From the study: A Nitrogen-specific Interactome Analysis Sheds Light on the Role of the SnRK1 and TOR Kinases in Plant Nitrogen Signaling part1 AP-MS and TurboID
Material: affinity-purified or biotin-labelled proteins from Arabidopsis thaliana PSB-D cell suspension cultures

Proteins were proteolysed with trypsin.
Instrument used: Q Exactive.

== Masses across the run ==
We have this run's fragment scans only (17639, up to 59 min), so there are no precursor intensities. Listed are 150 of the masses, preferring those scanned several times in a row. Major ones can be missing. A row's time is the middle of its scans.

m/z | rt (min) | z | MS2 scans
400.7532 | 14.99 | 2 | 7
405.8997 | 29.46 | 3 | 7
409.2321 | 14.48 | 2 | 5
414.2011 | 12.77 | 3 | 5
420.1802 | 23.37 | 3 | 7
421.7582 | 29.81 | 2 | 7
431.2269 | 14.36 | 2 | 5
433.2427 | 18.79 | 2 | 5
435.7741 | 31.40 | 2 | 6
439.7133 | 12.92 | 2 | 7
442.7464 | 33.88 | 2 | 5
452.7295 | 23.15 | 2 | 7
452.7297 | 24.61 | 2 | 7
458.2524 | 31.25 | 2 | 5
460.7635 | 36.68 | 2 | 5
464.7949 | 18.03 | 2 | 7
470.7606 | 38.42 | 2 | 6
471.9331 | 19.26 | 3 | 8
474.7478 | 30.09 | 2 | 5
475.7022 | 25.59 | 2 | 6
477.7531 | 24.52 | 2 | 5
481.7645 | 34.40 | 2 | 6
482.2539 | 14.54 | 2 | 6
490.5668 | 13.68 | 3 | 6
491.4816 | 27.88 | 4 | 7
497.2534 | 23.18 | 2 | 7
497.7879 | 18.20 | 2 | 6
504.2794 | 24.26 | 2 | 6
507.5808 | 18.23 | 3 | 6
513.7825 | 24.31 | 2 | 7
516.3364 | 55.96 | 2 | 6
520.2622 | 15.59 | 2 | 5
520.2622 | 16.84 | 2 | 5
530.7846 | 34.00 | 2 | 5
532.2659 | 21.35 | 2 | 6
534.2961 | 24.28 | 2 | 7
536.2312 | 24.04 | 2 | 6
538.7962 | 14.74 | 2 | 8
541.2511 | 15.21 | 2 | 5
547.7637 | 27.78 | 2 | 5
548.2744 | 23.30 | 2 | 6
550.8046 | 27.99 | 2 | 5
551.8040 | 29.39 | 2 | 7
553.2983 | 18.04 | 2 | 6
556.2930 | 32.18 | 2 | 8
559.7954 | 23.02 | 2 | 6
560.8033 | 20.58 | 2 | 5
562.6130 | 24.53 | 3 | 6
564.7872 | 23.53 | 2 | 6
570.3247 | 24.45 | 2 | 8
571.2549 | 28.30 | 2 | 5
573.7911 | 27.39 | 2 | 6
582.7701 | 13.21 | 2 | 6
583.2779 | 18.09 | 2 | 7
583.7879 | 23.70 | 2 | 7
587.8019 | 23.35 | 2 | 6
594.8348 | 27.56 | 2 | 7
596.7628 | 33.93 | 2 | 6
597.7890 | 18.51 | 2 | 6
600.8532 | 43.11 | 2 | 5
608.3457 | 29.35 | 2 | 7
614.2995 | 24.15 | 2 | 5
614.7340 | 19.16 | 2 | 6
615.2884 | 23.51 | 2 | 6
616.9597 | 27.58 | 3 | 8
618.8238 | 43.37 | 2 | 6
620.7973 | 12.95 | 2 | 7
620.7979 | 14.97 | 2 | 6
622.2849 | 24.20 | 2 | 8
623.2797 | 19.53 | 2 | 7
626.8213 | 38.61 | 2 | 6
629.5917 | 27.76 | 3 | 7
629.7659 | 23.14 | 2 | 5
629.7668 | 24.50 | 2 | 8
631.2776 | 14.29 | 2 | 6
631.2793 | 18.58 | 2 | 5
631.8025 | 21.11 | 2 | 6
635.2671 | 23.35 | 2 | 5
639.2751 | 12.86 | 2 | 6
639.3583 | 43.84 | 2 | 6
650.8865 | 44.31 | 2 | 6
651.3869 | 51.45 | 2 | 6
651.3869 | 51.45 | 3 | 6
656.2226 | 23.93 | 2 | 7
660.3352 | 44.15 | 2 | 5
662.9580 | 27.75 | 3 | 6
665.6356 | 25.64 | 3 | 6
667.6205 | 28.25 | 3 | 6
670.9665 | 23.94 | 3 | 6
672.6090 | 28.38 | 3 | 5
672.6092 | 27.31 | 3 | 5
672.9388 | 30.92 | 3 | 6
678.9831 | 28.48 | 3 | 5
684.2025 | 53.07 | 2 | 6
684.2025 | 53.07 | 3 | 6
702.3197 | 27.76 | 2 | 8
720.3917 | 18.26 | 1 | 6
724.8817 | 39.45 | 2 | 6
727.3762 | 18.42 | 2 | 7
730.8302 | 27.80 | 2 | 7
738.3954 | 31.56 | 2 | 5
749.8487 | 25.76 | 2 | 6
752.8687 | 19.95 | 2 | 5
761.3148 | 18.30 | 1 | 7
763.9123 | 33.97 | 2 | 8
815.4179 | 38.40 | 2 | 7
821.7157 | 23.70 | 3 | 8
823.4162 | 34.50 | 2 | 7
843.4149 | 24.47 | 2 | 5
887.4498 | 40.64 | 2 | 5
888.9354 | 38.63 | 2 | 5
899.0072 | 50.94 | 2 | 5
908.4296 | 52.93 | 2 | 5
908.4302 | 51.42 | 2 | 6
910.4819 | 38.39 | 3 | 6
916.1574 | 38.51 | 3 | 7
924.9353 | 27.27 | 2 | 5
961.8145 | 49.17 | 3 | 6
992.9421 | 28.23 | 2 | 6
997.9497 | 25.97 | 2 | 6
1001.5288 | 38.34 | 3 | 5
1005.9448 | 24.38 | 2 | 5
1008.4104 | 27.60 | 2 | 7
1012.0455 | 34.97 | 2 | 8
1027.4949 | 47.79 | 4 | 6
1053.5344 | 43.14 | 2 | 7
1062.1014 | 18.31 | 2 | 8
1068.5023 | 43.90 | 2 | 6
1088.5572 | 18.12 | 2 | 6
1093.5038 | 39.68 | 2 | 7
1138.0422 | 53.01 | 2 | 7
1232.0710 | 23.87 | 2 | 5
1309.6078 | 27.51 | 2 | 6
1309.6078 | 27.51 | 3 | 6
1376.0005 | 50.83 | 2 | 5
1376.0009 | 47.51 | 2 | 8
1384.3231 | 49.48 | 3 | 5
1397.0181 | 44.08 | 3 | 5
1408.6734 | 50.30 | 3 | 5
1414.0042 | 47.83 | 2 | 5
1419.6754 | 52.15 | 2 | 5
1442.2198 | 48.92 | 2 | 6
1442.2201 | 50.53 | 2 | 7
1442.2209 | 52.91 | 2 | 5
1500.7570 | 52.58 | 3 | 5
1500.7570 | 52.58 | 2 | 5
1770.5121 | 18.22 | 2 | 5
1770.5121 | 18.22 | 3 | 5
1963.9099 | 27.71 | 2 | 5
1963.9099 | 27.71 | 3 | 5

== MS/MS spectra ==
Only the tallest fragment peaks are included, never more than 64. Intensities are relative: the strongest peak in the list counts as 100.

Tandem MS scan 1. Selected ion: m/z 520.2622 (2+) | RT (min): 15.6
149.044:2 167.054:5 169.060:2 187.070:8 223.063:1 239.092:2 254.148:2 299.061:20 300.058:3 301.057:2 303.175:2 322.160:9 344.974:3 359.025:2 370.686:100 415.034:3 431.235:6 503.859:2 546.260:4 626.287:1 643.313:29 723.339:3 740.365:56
Possible identities: {"EGIPPDQQR": "very strong"}
Annotation: 303.18 [y2], 431.24 [y3], 546.26 [y4], 643.31 [y5], 322.16 [y5++], 740.37 [y6], 370.69 [y6++], 187.07 [b2], 626.29 [y5-NH3], 723.34 [y6-NH3], 169.06 [b2-H2O]

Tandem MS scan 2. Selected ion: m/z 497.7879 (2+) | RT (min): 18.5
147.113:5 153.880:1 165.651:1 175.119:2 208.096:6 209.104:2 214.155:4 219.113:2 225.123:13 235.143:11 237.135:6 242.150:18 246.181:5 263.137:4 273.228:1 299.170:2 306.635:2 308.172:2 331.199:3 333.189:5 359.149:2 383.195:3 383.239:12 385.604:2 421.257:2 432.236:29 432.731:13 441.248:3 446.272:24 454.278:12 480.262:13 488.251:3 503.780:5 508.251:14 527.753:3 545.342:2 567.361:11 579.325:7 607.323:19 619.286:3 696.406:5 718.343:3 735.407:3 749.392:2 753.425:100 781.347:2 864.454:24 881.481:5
Possible identities: {"LQGEIAHVK": "very strong"}
Annotation: 147.11 [y1], 246.18 [y2], 383.24 [y3], 454.28 [y4], 567.36 [y5], 696.41 [y6], 753.43 [y7], 881.48 [y8], 441.25 [y8++], 242.15 [b2], 299.17 [b3], 749.39 [b7], 735.41 [y7-H2O], 864.45 [y8-NH3], 432.24 [y8-H2O++], 432.73 [y8-NH3++], 225.12 [b2-NH3], 214.16 [a2], 209.10 [int(AH)], 237.14 [int(HV)], 308.17 [int(AHV)], 421.26 [int(IAHV)]

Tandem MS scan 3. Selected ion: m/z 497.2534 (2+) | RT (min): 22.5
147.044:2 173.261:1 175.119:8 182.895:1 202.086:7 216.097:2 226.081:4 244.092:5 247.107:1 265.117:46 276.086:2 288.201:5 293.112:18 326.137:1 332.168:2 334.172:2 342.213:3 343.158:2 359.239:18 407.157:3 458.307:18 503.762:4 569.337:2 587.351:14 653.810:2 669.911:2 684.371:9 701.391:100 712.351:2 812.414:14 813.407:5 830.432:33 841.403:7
Possible identities: {"YENEVALR": "very strong"}
Annotation: 175.12 [y1], 288.20 [y2], 359.24 [y3], 458.31 [y4], 587.35 [y5], 701.39 [y6], 830.43 [y7], 293.11 [b2], 407.16 [b3], 342.21 [y3-NH3], 569.34 [y5-H2O], 684.37 [y6-NH3], 813.41 [y7-NH3], 265.12 [a2], 216.10 [int(EN-CO)], 226.08 [int(EN-H2O)], 244.09 [int(EN)], 343.16 [int(NEV)]

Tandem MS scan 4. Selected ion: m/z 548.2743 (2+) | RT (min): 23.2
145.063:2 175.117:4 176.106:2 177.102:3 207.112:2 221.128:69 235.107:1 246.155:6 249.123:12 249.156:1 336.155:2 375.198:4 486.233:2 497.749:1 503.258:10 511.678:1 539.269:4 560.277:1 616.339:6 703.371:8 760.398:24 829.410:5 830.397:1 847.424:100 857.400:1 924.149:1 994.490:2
Possible identities: {"TFSGSLQEAR": "very strong"}
Annotation: 175.12 [y1], 246.16 [y2], 375.20 [y3], 503.26 [y4], 616.34 [y5], 703.37 [y6], 760.40 [y7], 847.42 [y8], 994.49 [y9], 497.75 [y9++], 249.12 [b2], 336.16 [b3], 486.23 [y4-NH3], 829.41 [y8-H2O], 830.40 [y8-NH3], 221.13 [a2], 539.27 [precursor-H2O++], 207.11 [int(FS-CO)], 235.11 [int(FS)]

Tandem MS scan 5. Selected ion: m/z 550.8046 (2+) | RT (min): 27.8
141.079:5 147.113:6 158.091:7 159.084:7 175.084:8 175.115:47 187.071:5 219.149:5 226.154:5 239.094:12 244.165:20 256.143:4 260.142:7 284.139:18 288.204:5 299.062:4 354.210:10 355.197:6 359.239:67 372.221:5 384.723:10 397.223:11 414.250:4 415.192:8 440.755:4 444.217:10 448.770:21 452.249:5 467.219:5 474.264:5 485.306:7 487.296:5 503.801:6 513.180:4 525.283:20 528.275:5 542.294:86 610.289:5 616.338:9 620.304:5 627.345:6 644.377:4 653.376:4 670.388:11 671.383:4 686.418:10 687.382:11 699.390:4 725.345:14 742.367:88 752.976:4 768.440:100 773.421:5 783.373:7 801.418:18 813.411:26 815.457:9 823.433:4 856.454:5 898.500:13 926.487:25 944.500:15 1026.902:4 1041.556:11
Possible identities: {"REELVDAIR": "very strong"}
Annotation: 175.12 [y1], 288.20 [y2], 359.24 [y3], 474.26 [y4], 686.42 [y6], 815.46 [y7], 944.50 [y8], 415.19 [b3], 528.28 [b4], 627.35 [b5], 742.37 [b6], 813.41 [b7], 926.49 [b8], 158.09 [y1-NH3], 725.35 [b6-NH3], 898.50 [a8], 542.29 [precursor-NH3++], 187.07 [int(DA)]

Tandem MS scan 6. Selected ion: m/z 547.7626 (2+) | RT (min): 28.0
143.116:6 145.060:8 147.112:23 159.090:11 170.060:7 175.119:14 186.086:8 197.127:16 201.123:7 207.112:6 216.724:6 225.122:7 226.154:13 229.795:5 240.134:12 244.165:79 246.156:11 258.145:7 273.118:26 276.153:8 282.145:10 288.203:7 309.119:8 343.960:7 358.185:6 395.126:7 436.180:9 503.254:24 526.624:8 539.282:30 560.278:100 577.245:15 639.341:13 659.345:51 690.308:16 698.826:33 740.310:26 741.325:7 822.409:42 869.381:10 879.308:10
Possible identities: {"SGQYVGGAEAR": "very strong"}
Annotation: 175.12 [y1], 246.16 [y2], 503.25 [y5], 560.28 [y6], 659.35 [y7], 822.41 [y8], 145.06 [b2], 273.12 [b3], 436.18 [b4], 186.09 [int(GGA)]

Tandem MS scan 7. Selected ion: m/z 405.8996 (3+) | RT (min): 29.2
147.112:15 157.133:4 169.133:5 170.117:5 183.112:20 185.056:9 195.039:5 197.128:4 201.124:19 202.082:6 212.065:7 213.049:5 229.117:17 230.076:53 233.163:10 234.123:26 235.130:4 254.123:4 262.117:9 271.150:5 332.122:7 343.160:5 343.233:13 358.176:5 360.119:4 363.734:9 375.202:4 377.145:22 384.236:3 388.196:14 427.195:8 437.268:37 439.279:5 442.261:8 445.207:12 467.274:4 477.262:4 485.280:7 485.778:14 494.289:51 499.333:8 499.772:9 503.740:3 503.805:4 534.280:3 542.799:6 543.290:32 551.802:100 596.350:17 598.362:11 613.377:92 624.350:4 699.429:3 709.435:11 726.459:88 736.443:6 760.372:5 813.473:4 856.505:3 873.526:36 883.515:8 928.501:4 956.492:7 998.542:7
Possible identities: {"LDNFINRPVK": "very strong"}
Annotation: 147.11 [y1], 343.23 [y3], 499.33 [y4], 613.38 [y5], 726.46 [y6], 363.73 [y6++], 873.53 [y7], 437.27 [y7++], 494.29 [y8++], 551.80 [y9++], 229.12 [b2], 343.16 [b3], 596.35 [y5-NH3], 709.44 [y6-NH3], 856.51 [y7-NH3], 485.78 [y8-NH3++], 542.80 [y9-H2O++], 543.29 [y9-NH3++], 201.12 [a2], 169.13 [int(PV-CO)], 197.13 [int(PV)], 202.08 [int(DN-CO)], 230.08 [int(DN)], 234.12 [int(NF-CO)], 262.12 [int(NF)], 271.15 [int(NR)], 375.20 [int(NFI)], 377.15 [int(DNF)], 384.24 [int(INR)], 467.27 [int(NRPV)]

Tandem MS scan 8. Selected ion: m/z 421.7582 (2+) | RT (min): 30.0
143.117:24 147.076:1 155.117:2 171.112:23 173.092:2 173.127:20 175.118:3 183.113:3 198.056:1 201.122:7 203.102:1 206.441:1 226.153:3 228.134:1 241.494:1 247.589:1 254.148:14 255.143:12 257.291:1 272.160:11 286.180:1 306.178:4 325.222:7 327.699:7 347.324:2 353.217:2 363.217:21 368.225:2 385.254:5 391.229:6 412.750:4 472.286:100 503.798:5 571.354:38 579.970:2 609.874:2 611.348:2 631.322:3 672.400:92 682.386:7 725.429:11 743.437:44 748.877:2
Possible identities: {"VATVSLPR": "very strong"}
Annotation: 175.12 [y1], 385.25 [y3], 472.29 [y4], 571.35 [y5], 286.18 [y5++], 672.40 [y6], 743.44 [y7], 171.11 [b2], 272.16 [b3], 255.14 [y2-NH3], 368.23 [y3-NH3], 228.13 [y4-NH3++], 327.70 [y6-H2O++], 725.43 [y7-H2O], 363.22 [y7-H2O++], 254.15 [b3-H2O], 353.22 [b4-H2O], 143.12 [a2], 412.75 [precursor-H2O++], 173.09 [int(AT)], 173.13 [int(TV-CO)], 183.11 [int(TV-H2O)], 201.12 [int(TV)]

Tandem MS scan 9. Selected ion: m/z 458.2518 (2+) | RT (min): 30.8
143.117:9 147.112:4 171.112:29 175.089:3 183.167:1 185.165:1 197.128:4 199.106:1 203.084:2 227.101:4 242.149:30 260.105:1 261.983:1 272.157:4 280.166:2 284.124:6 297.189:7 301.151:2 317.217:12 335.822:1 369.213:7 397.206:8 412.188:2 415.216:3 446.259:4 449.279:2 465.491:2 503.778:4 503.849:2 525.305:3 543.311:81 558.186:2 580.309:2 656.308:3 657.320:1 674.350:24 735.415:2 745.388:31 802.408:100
Possible identities: {"LGAMPEGLK": "very strong"}
Annotation: 147.11 [y1], 317.22 [y3], 446.26 [y4], 543.31 [y5], 272.16 [y5++], 674.35 [y6], 745.39 [y7], 802.41 [y8], 171.11 [b2], 242.15 [b3], 656.31 [b7], 525.31 [y5-H2O], 657.32 [y6-NH3], 143.12 [a2], 175.09 [int(AM-CO)], 199.11 [int(PE-CO)], 203.08 [int(AM)], 227.10 [int(PE)], 260.11 [int(GAM)], 284.12 [int(PEG)], 397.21 [int(PEGL)]

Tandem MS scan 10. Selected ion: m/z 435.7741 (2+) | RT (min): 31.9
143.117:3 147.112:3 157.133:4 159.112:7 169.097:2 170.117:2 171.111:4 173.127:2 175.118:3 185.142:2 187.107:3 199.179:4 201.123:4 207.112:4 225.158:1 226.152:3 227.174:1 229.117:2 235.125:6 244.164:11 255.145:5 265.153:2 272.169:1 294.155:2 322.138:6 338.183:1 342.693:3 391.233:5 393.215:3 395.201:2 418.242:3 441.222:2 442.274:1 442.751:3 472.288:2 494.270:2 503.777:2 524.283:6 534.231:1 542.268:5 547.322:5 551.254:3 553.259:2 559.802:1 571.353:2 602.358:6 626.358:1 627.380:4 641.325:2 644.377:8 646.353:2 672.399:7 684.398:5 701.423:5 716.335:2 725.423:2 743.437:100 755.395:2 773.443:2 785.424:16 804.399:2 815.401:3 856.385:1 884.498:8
Possible identities: {"LLTTLGPR": "strong"}
Annotation: 175.12 [y1], 272.17 [y2], 442.27 [y4], 644.38 [y6], 227.17 [b2], 255.15 [y2-NH3], 626.36 [y6-H2O], 199.18 [a2]

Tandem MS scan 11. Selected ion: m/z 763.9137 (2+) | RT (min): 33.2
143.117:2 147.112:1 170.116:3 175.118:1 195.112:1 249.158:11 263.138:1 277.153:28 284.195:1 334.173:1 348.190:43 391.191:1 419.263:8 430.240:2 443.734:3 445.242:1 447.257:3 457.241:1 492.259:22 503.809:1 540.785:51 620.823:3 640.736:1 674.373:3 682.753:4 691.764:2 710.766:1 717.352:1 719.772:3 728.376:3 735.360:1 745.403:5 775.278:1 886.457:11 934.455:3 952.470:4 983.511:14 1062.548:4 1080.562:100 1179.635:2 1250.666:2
Possible identities: {"YLAVPPPDTVQQAK": "very strong"}
Annotation: 147.11 [y1], 674.37 [y6], 886.46 [y8], 443.73 [y8++], 983.51 [y9], 492.26 [y9++], 1080.56 [y10], 540.79 [y10++], 1179.64 [y11], 1250.67 [y12], 277.15 [b2], 348.19 [b3], 447.26 [b4], 457.24 [y4-NH3], 1062.55 [y10-H2O], 249.16 [a2], 419.26 [a4], 195.11 [int(PP)], 284.20 [int(LAV)]

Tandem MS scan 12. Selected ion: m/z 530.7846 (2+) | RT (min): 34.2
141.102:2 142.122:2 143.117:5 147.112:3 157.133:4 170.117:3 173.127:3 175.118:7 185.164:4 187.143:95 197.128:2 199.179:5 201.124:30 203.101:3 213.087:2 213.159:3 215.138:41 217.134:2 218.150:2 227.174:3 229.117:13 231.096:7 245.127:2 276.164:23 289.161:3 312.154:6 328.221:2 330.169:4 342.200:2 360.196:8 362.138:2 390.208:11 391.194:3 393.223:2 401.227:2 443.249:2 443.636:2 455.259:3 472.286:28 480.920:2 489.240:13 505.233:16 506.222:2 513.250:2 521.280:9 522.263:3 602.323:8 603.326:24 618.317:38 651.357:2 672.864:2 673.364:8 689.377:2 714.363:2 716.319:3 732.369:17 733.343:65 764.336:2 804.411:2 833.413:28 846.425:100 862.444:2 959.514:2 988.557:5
Possible identities: {"TLLDIDNTR": "very strong"}
Annotation: 175.12 [y1], 276.16 [y2], 390.21 [y3], 505.23 [y4], 618.32 [y5], 733.34 [y6], 846.43 [y7], 959.51 [y8], 215.14 [b2], 328.22 [b3], 443.25 [b4], 716.32 [y6-NH3], 197.13 [b2-H2O], 187.14 [a2], 199.18 [int(LL-CO)], 201.12 [int(LD-CO)], 227.17 [int(LL)], 229.12 [int(LD)], 342.20 [int(LLD)]

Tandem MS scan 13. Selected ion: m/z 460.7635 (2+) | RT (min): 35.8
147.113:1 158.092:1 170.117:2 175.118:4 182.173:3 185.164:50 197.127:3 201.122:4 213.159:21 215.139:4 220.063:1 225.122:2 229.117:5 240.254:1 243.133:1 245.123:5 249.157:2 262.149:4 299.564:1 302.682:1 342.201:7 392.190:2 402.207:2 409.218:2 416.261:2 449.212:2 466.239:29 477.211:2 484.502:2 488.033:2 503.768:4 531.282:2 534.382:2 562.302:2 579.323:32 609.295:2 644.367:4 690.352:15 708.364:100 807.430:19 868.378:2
Possible identities: {"LVELGFSR": "very strong"}
Annotation: 175.12 [y1], 262.15 [y2], 409.22 [y3], 466.24 [y4], 579.32 [y5], 708.36 [y6], 807.43 [y7], 213.16 [b2], 342.20 [b3], 158.09 [y1-NH3], 245.12 [y2-NH3], 392.19 [y3-NH3], 449.21 [y4-NH3], 562.30 [y5-NH3], 690.35 [y6-H2O], 185.16 [a2], 201.12 [int(VE-CO)], 215.14 [int(EL-CO)], 225.12 [int(EL-H2O)], 229.12 [int(VE)], 243.13 [int(EL)]

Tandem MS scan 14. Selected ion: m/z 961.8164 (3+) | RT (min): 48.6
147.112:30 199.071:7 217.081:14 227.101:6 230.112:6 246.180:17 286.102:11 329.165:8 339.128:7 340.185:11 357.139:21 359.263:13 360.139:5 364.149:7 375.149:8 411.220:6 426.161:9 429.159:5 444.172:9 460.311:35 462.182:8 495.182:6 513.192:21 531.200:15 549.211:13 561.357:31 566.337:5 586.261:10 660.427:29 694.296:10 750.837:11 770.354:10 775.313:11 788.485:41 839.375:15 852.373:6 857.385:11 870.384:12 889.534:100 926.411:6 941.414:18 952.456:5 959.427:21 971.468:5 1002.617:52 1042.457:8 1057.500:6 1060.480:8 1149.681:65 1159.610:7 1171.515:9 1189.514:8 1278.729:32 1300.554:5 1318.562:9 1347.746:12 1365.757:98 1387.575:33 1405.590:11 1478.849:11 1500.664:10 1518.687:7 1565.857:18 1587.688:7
Possible identities: {"ESSASSPELATEESISEFLTQVTTLVK": "very strong"}
Annotation: 147.11 [y1], 246.18 [y2], 359.26 [y3], 460.31 [y4], 561.36 [y5], 660.43 [y6], 788.49 [y7], 889.53 [y8], 1002.62 [y9], 1149.68 [y10], 1278.73 [y11], 1365.76 [y12], 1478.85 [y13], 1565.86 [y14], 217.08 [b2], 375.15 [b4], 462.18 [b5], 549.21 [b6], 775.31 [b8], 959.43 [b10], 1060.48 [b11], 1189.51 [b12], 1318.56 [b13], 1405.59 [b14], 1518.69 [b15], 566.34 [y10-H2O++], 1347.75 [y12-H2O], 1159.61 [y21-NH3++], 199.07 [b2-H2O], 286.10 [b3-H2O], 357.14 [b4-H2O], 444.17 [b5-H2O], 531.20 [b6-H2O], 870.38 [b9-H2O], 941.41 [b10-H2O], 1042.46 [b11-H2O], 1171.52 [b12-H2O], 1300.55 [b13-H2O], 1387.58 [b14-H2O], 1500.66 [b15-H2O], 1587.69 [b16-H2O], 227.10 [int(PE)], 230.11 [int(TQ)], 340.19 [int(PEL)], 360.14 [int(TEE)], 364.15 [int(SEF)], 411.22 [int(PELA)]

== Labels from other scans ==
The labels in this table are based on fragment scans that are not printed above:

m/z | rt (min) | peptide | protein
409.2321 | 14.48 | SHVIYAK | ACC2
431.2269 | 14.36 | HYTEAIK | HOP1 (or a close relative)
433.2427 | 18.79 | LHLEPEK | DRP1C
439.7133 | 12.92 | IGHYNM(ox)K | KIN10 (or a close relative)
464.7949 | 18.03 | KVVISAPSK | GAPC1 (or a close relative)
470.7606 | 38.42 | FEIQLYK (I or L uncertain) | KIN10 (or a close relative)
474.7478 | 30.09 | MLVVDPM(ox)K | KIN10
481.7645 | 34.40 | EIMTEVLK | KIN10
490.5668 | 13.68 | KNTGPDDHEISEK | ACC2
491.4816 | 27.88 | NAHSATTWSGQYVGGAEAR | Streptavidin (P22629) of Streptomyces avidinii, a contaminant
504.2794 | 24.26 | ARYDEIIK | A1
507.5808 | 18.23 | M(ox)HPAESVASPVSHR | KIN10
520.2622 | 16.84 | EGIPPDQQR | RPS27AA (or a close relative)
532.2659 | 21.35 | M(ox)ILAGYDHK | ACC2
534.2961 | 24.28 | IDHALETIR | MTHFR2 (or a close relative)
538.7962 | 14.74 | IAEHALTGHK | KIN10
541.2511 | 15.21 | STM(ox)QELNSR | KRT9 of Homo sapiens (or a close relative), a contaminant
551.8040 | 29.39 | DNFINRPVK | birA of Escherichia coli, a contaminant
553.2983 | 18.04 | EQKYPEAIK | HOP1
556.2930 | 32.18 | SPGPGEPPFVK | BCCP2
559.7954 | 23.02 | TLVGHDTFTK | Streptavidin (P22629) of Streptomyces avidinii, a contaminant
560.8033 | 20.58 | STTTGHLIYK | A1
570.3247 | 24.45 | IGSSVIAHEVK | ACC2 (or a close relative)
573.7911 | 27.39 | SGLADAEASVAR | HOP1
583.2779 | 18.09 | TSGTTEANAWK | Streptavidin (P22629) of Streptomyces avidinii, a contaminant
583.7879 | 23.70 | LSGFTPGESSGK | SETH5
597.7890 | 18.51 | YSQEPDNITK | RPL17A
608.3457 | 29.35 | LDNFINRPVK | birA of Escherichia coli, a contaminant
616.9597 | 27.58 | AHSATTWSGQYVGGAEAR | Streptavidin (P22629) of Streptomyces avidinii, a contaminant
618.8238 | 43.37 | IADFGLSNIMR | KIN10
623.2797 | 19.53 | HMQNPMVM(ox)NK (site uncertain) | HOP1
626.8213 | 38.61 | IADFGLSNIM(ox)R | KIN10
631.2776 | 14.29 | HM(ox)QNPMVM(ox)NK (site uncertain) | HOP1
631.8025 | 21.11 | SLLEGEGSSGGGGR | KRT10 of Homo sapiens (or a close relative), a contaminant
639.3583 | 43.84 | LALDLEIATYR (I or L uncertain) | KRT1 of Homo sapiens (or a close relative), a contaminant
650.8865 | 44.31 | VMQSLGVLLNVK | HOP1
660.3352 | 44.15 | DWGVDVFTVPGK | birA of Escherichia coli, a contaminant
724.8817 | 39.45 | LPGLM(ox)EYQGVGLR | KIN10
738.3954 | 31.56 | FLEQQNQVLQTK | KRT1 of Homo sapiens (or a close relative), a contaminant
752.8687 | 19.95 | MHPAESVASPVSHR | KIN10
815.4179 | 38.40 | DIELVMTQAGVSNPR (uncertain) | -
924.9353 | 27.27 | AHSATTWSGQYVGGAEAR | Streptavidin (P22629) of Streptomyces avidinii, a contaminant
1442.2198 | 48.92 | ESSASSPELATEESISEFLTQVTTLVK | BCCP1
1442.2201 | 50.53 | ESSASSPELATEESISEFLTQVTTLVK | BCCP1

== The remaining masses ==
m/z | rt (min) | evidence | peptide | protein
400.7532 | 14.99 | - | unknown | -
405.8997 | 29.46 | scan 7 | LDNFINRPVK | birA of Escherichia coli, a contaminant
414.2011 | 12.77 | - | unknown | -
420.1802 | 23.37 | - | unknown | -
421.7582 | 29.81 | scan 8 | VATVSLPR | Trypsin (P00761) of Sus scrofa, a contaminant
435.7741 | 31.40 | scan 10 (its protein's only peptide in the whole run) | LLTTLGPR | AATP1 (rests on one peptide)
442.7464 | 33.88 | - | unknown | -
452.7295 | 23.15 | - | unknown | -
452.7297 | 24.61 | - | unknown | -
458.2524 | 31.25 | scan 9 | LGAMPEGLK | HOP1 (or a close relative)
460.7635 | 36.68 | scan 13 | LVELGFSR | DDI1
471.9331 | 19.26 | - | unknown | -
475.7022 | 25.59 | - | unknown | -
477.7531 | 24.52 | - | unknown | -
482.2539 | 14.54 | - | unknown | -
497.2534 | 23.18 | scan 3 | YENEVALR | KRT10 of Homo sapiens (or a close relative), a contaminant
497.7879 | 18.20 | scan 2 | LQGEIAHVK | KRT2 of Homo sapiens (or a close relative), a contaminant
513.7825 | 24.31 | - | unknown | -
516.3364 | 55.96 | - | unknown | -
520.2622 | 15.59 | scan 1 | EGIPPDQQR | RPS27AA (or a close relative)
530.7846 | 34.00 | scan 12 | TLLDIDNTR | KRT9 of Homo sapiens (or a close relative), a contaminant
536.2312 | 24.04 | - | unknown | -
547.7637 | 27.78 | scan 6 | SGQYVGGAEAR | Streptavidin (P22629) of Streptomyces avidinii, a contaminant
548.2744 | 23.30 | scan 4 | TFSGSLQEAR | At5g26760
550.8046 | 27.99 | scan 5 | REELVDAIR | ACC2
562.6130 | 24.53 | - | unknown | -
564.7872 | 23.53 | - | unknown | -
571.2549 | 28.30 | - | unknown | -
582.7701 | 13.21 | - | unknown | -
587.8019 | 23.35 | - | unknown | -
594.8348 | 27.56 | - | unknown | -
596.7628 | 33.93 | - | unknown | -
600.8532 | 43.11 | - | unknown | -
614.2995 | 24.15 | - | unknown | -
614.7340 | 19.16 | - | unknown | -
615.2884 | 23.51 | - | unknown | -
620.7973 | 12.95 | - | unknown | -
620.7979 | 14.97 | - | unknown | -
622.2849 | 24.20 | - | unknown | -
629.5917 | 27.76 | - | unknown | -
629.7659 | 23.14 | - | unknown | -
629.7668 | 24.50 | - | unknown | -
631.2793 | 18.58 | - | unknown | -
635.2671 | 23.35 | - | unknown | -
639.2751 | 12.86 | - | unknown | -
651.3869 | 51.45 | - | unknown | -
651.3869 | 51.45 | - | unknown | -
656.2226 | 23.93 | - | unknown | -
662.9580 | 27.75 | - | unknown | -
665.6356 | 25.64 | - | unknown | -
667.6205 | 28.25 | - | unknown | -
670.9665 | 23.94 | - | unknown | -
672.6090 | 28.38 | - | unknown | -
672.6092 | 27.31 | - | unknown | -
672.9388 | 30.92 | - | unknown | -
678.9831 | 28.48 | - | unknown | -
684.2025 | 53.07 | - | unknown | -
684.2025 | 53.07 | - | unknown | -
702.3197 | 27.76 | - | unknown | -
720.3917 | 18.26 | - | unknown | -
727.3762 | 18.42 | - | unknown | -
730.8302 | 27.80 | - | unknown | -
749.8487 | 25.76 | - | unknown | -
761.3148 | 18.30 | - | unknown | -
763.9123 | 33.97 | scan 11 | YLAVPPPDTVQQAK | KIN10
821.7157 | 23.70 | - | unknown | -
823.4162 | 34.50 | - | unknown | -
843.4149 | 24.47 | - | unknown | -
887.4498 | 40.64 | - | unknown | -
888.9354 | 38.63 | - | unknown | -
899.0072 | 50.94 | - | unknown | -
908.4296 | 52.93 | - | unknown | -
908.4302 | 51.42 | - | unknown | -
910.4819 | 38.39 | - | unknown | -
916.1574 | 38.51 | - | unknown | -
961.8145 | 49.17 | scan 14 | ESSASSPELATEESISEFLTQVTTLVK | BCCP1
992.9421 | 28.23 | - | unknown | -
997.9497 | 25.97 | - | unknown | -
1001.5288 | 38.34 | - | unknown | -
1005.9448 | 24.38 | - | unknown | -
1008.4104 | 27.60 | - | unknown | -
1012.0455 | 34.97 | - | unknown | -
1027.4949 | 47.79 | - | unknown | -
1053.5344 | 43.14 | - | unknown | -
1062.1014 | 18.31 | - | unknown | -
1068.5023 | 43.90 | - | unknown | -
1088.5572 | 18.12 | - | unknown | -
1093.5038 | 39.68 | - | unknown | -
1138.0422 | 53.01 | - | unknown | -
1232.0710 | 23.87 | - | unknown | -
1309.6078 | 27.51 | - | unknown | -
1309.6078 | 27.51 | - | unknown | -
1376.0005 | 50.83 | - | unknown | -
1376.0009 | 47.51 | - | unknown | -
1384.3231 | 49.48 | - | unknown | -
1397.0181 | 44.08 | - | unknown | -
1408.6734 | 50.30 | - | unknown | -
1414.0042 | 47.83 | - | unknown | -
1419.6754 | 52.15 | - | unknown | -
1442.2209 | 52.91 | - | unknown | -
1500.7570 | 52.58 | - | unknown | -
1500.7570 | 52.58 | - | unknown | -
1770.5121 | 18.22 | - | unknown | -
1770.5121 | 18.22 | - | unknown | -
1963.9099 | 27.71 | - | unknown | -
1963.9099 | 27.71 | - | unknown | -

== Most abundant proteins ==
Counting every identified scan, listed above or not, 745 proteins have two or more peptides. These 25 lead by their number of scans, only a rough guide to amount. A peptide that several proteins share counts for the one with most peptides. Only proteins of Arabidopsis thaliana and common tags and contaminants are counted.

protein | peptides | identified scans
Streptavidin (P22629, Streptomyces avidinii), a common contaminant | 58 | 695
Acetyl-CoA carboxylase 2 (ACC2, F4I1L3) | 139 | 396
Biotin carboxyl carrier protein of acetyl-CoA carboxylase 1, chloroplastic (BCCP1, Q42533) | 26 | 221
Hsp70-Hsp90 organizing protein 1 (HOP1, Q9LNB6) | 59 | 219
SNF1-related protein kinase catalytic subunit alpha KIN10 (KIN10, Q38997) | 41 | 204
Probable alpha,alpha-trehalose-phosphate synthase [UDP-forming] 11 (TPS11, Q9ZV48) | 60 | 162
Keratin, type II cytoskeletal 1 (KRT1, P04264, Homo sapiens), a common contaminant | 50 | 161
Keratin, type I cytoskeletal 9 (KRT9, P35527, Homo sapiens), a common contaminant | 34 | 113
Methylcrotonoyl-CoA carboxylase subunit alpha, mitochondrial (MCCA, Q42523) | 43 | 103
Phragmoplastin DRP1C (DRP1C, Q8LF21) | 39 | 99
Keratin, type I cytoskeletal 10 (KRT10, P13645, Homo sapiens), a common contaminant | 32 | 88
Acetyl-CoA carboxylase 1 (ACC1, Q38970) | 38 | 62
GYF domain-containing protein (At1g24300, F4I983) | 33 | 60
Methylenetetrahydrofolate reductase (NADH) 2 (MTHFR2, O80585) | 29 | 59
Keratin, type II cytoskeletal 2 epidermal (KRT2, P35908, Homo sapiens), a common contaminant | 28 | 57
Transducin family protein / WD-40 repeat family protein (SETH5, F4JHM9) | 34 | 52
Elongation factor 2 (LOS1, Q9ASR1) | 32 | 47
Elongation factor 1-alpha 1 (A1, P0DH99) | 15 | 47
Bifunctional ligase/repressor BirA (birA, P06709, Escherichia coli), a common contaminant | 14 | 45
Heat shock 70 kDa protein 1 (HSP70-1, P22953) | 18 | 39
Keratin, type I cytoskeletal 14 (KRT14, P02533, Homo sapiens), a common contaminant | 21 | 33
Protein FREE1 (FREE1, Q9ASS2) | 15 | 33
Vacuolar protein sorting-associated protein 53 A (VPS53, Q0WQF4) | 24 | 32
Putative RNA polymerase II subunit B1 CTD phosphatase RPAP2 homolog (At5g26760, F4K1B1) | 18 | 32
Enhancer of mRNA-decapping protein 4 (VCS, Q9LTT8) | 24 | 31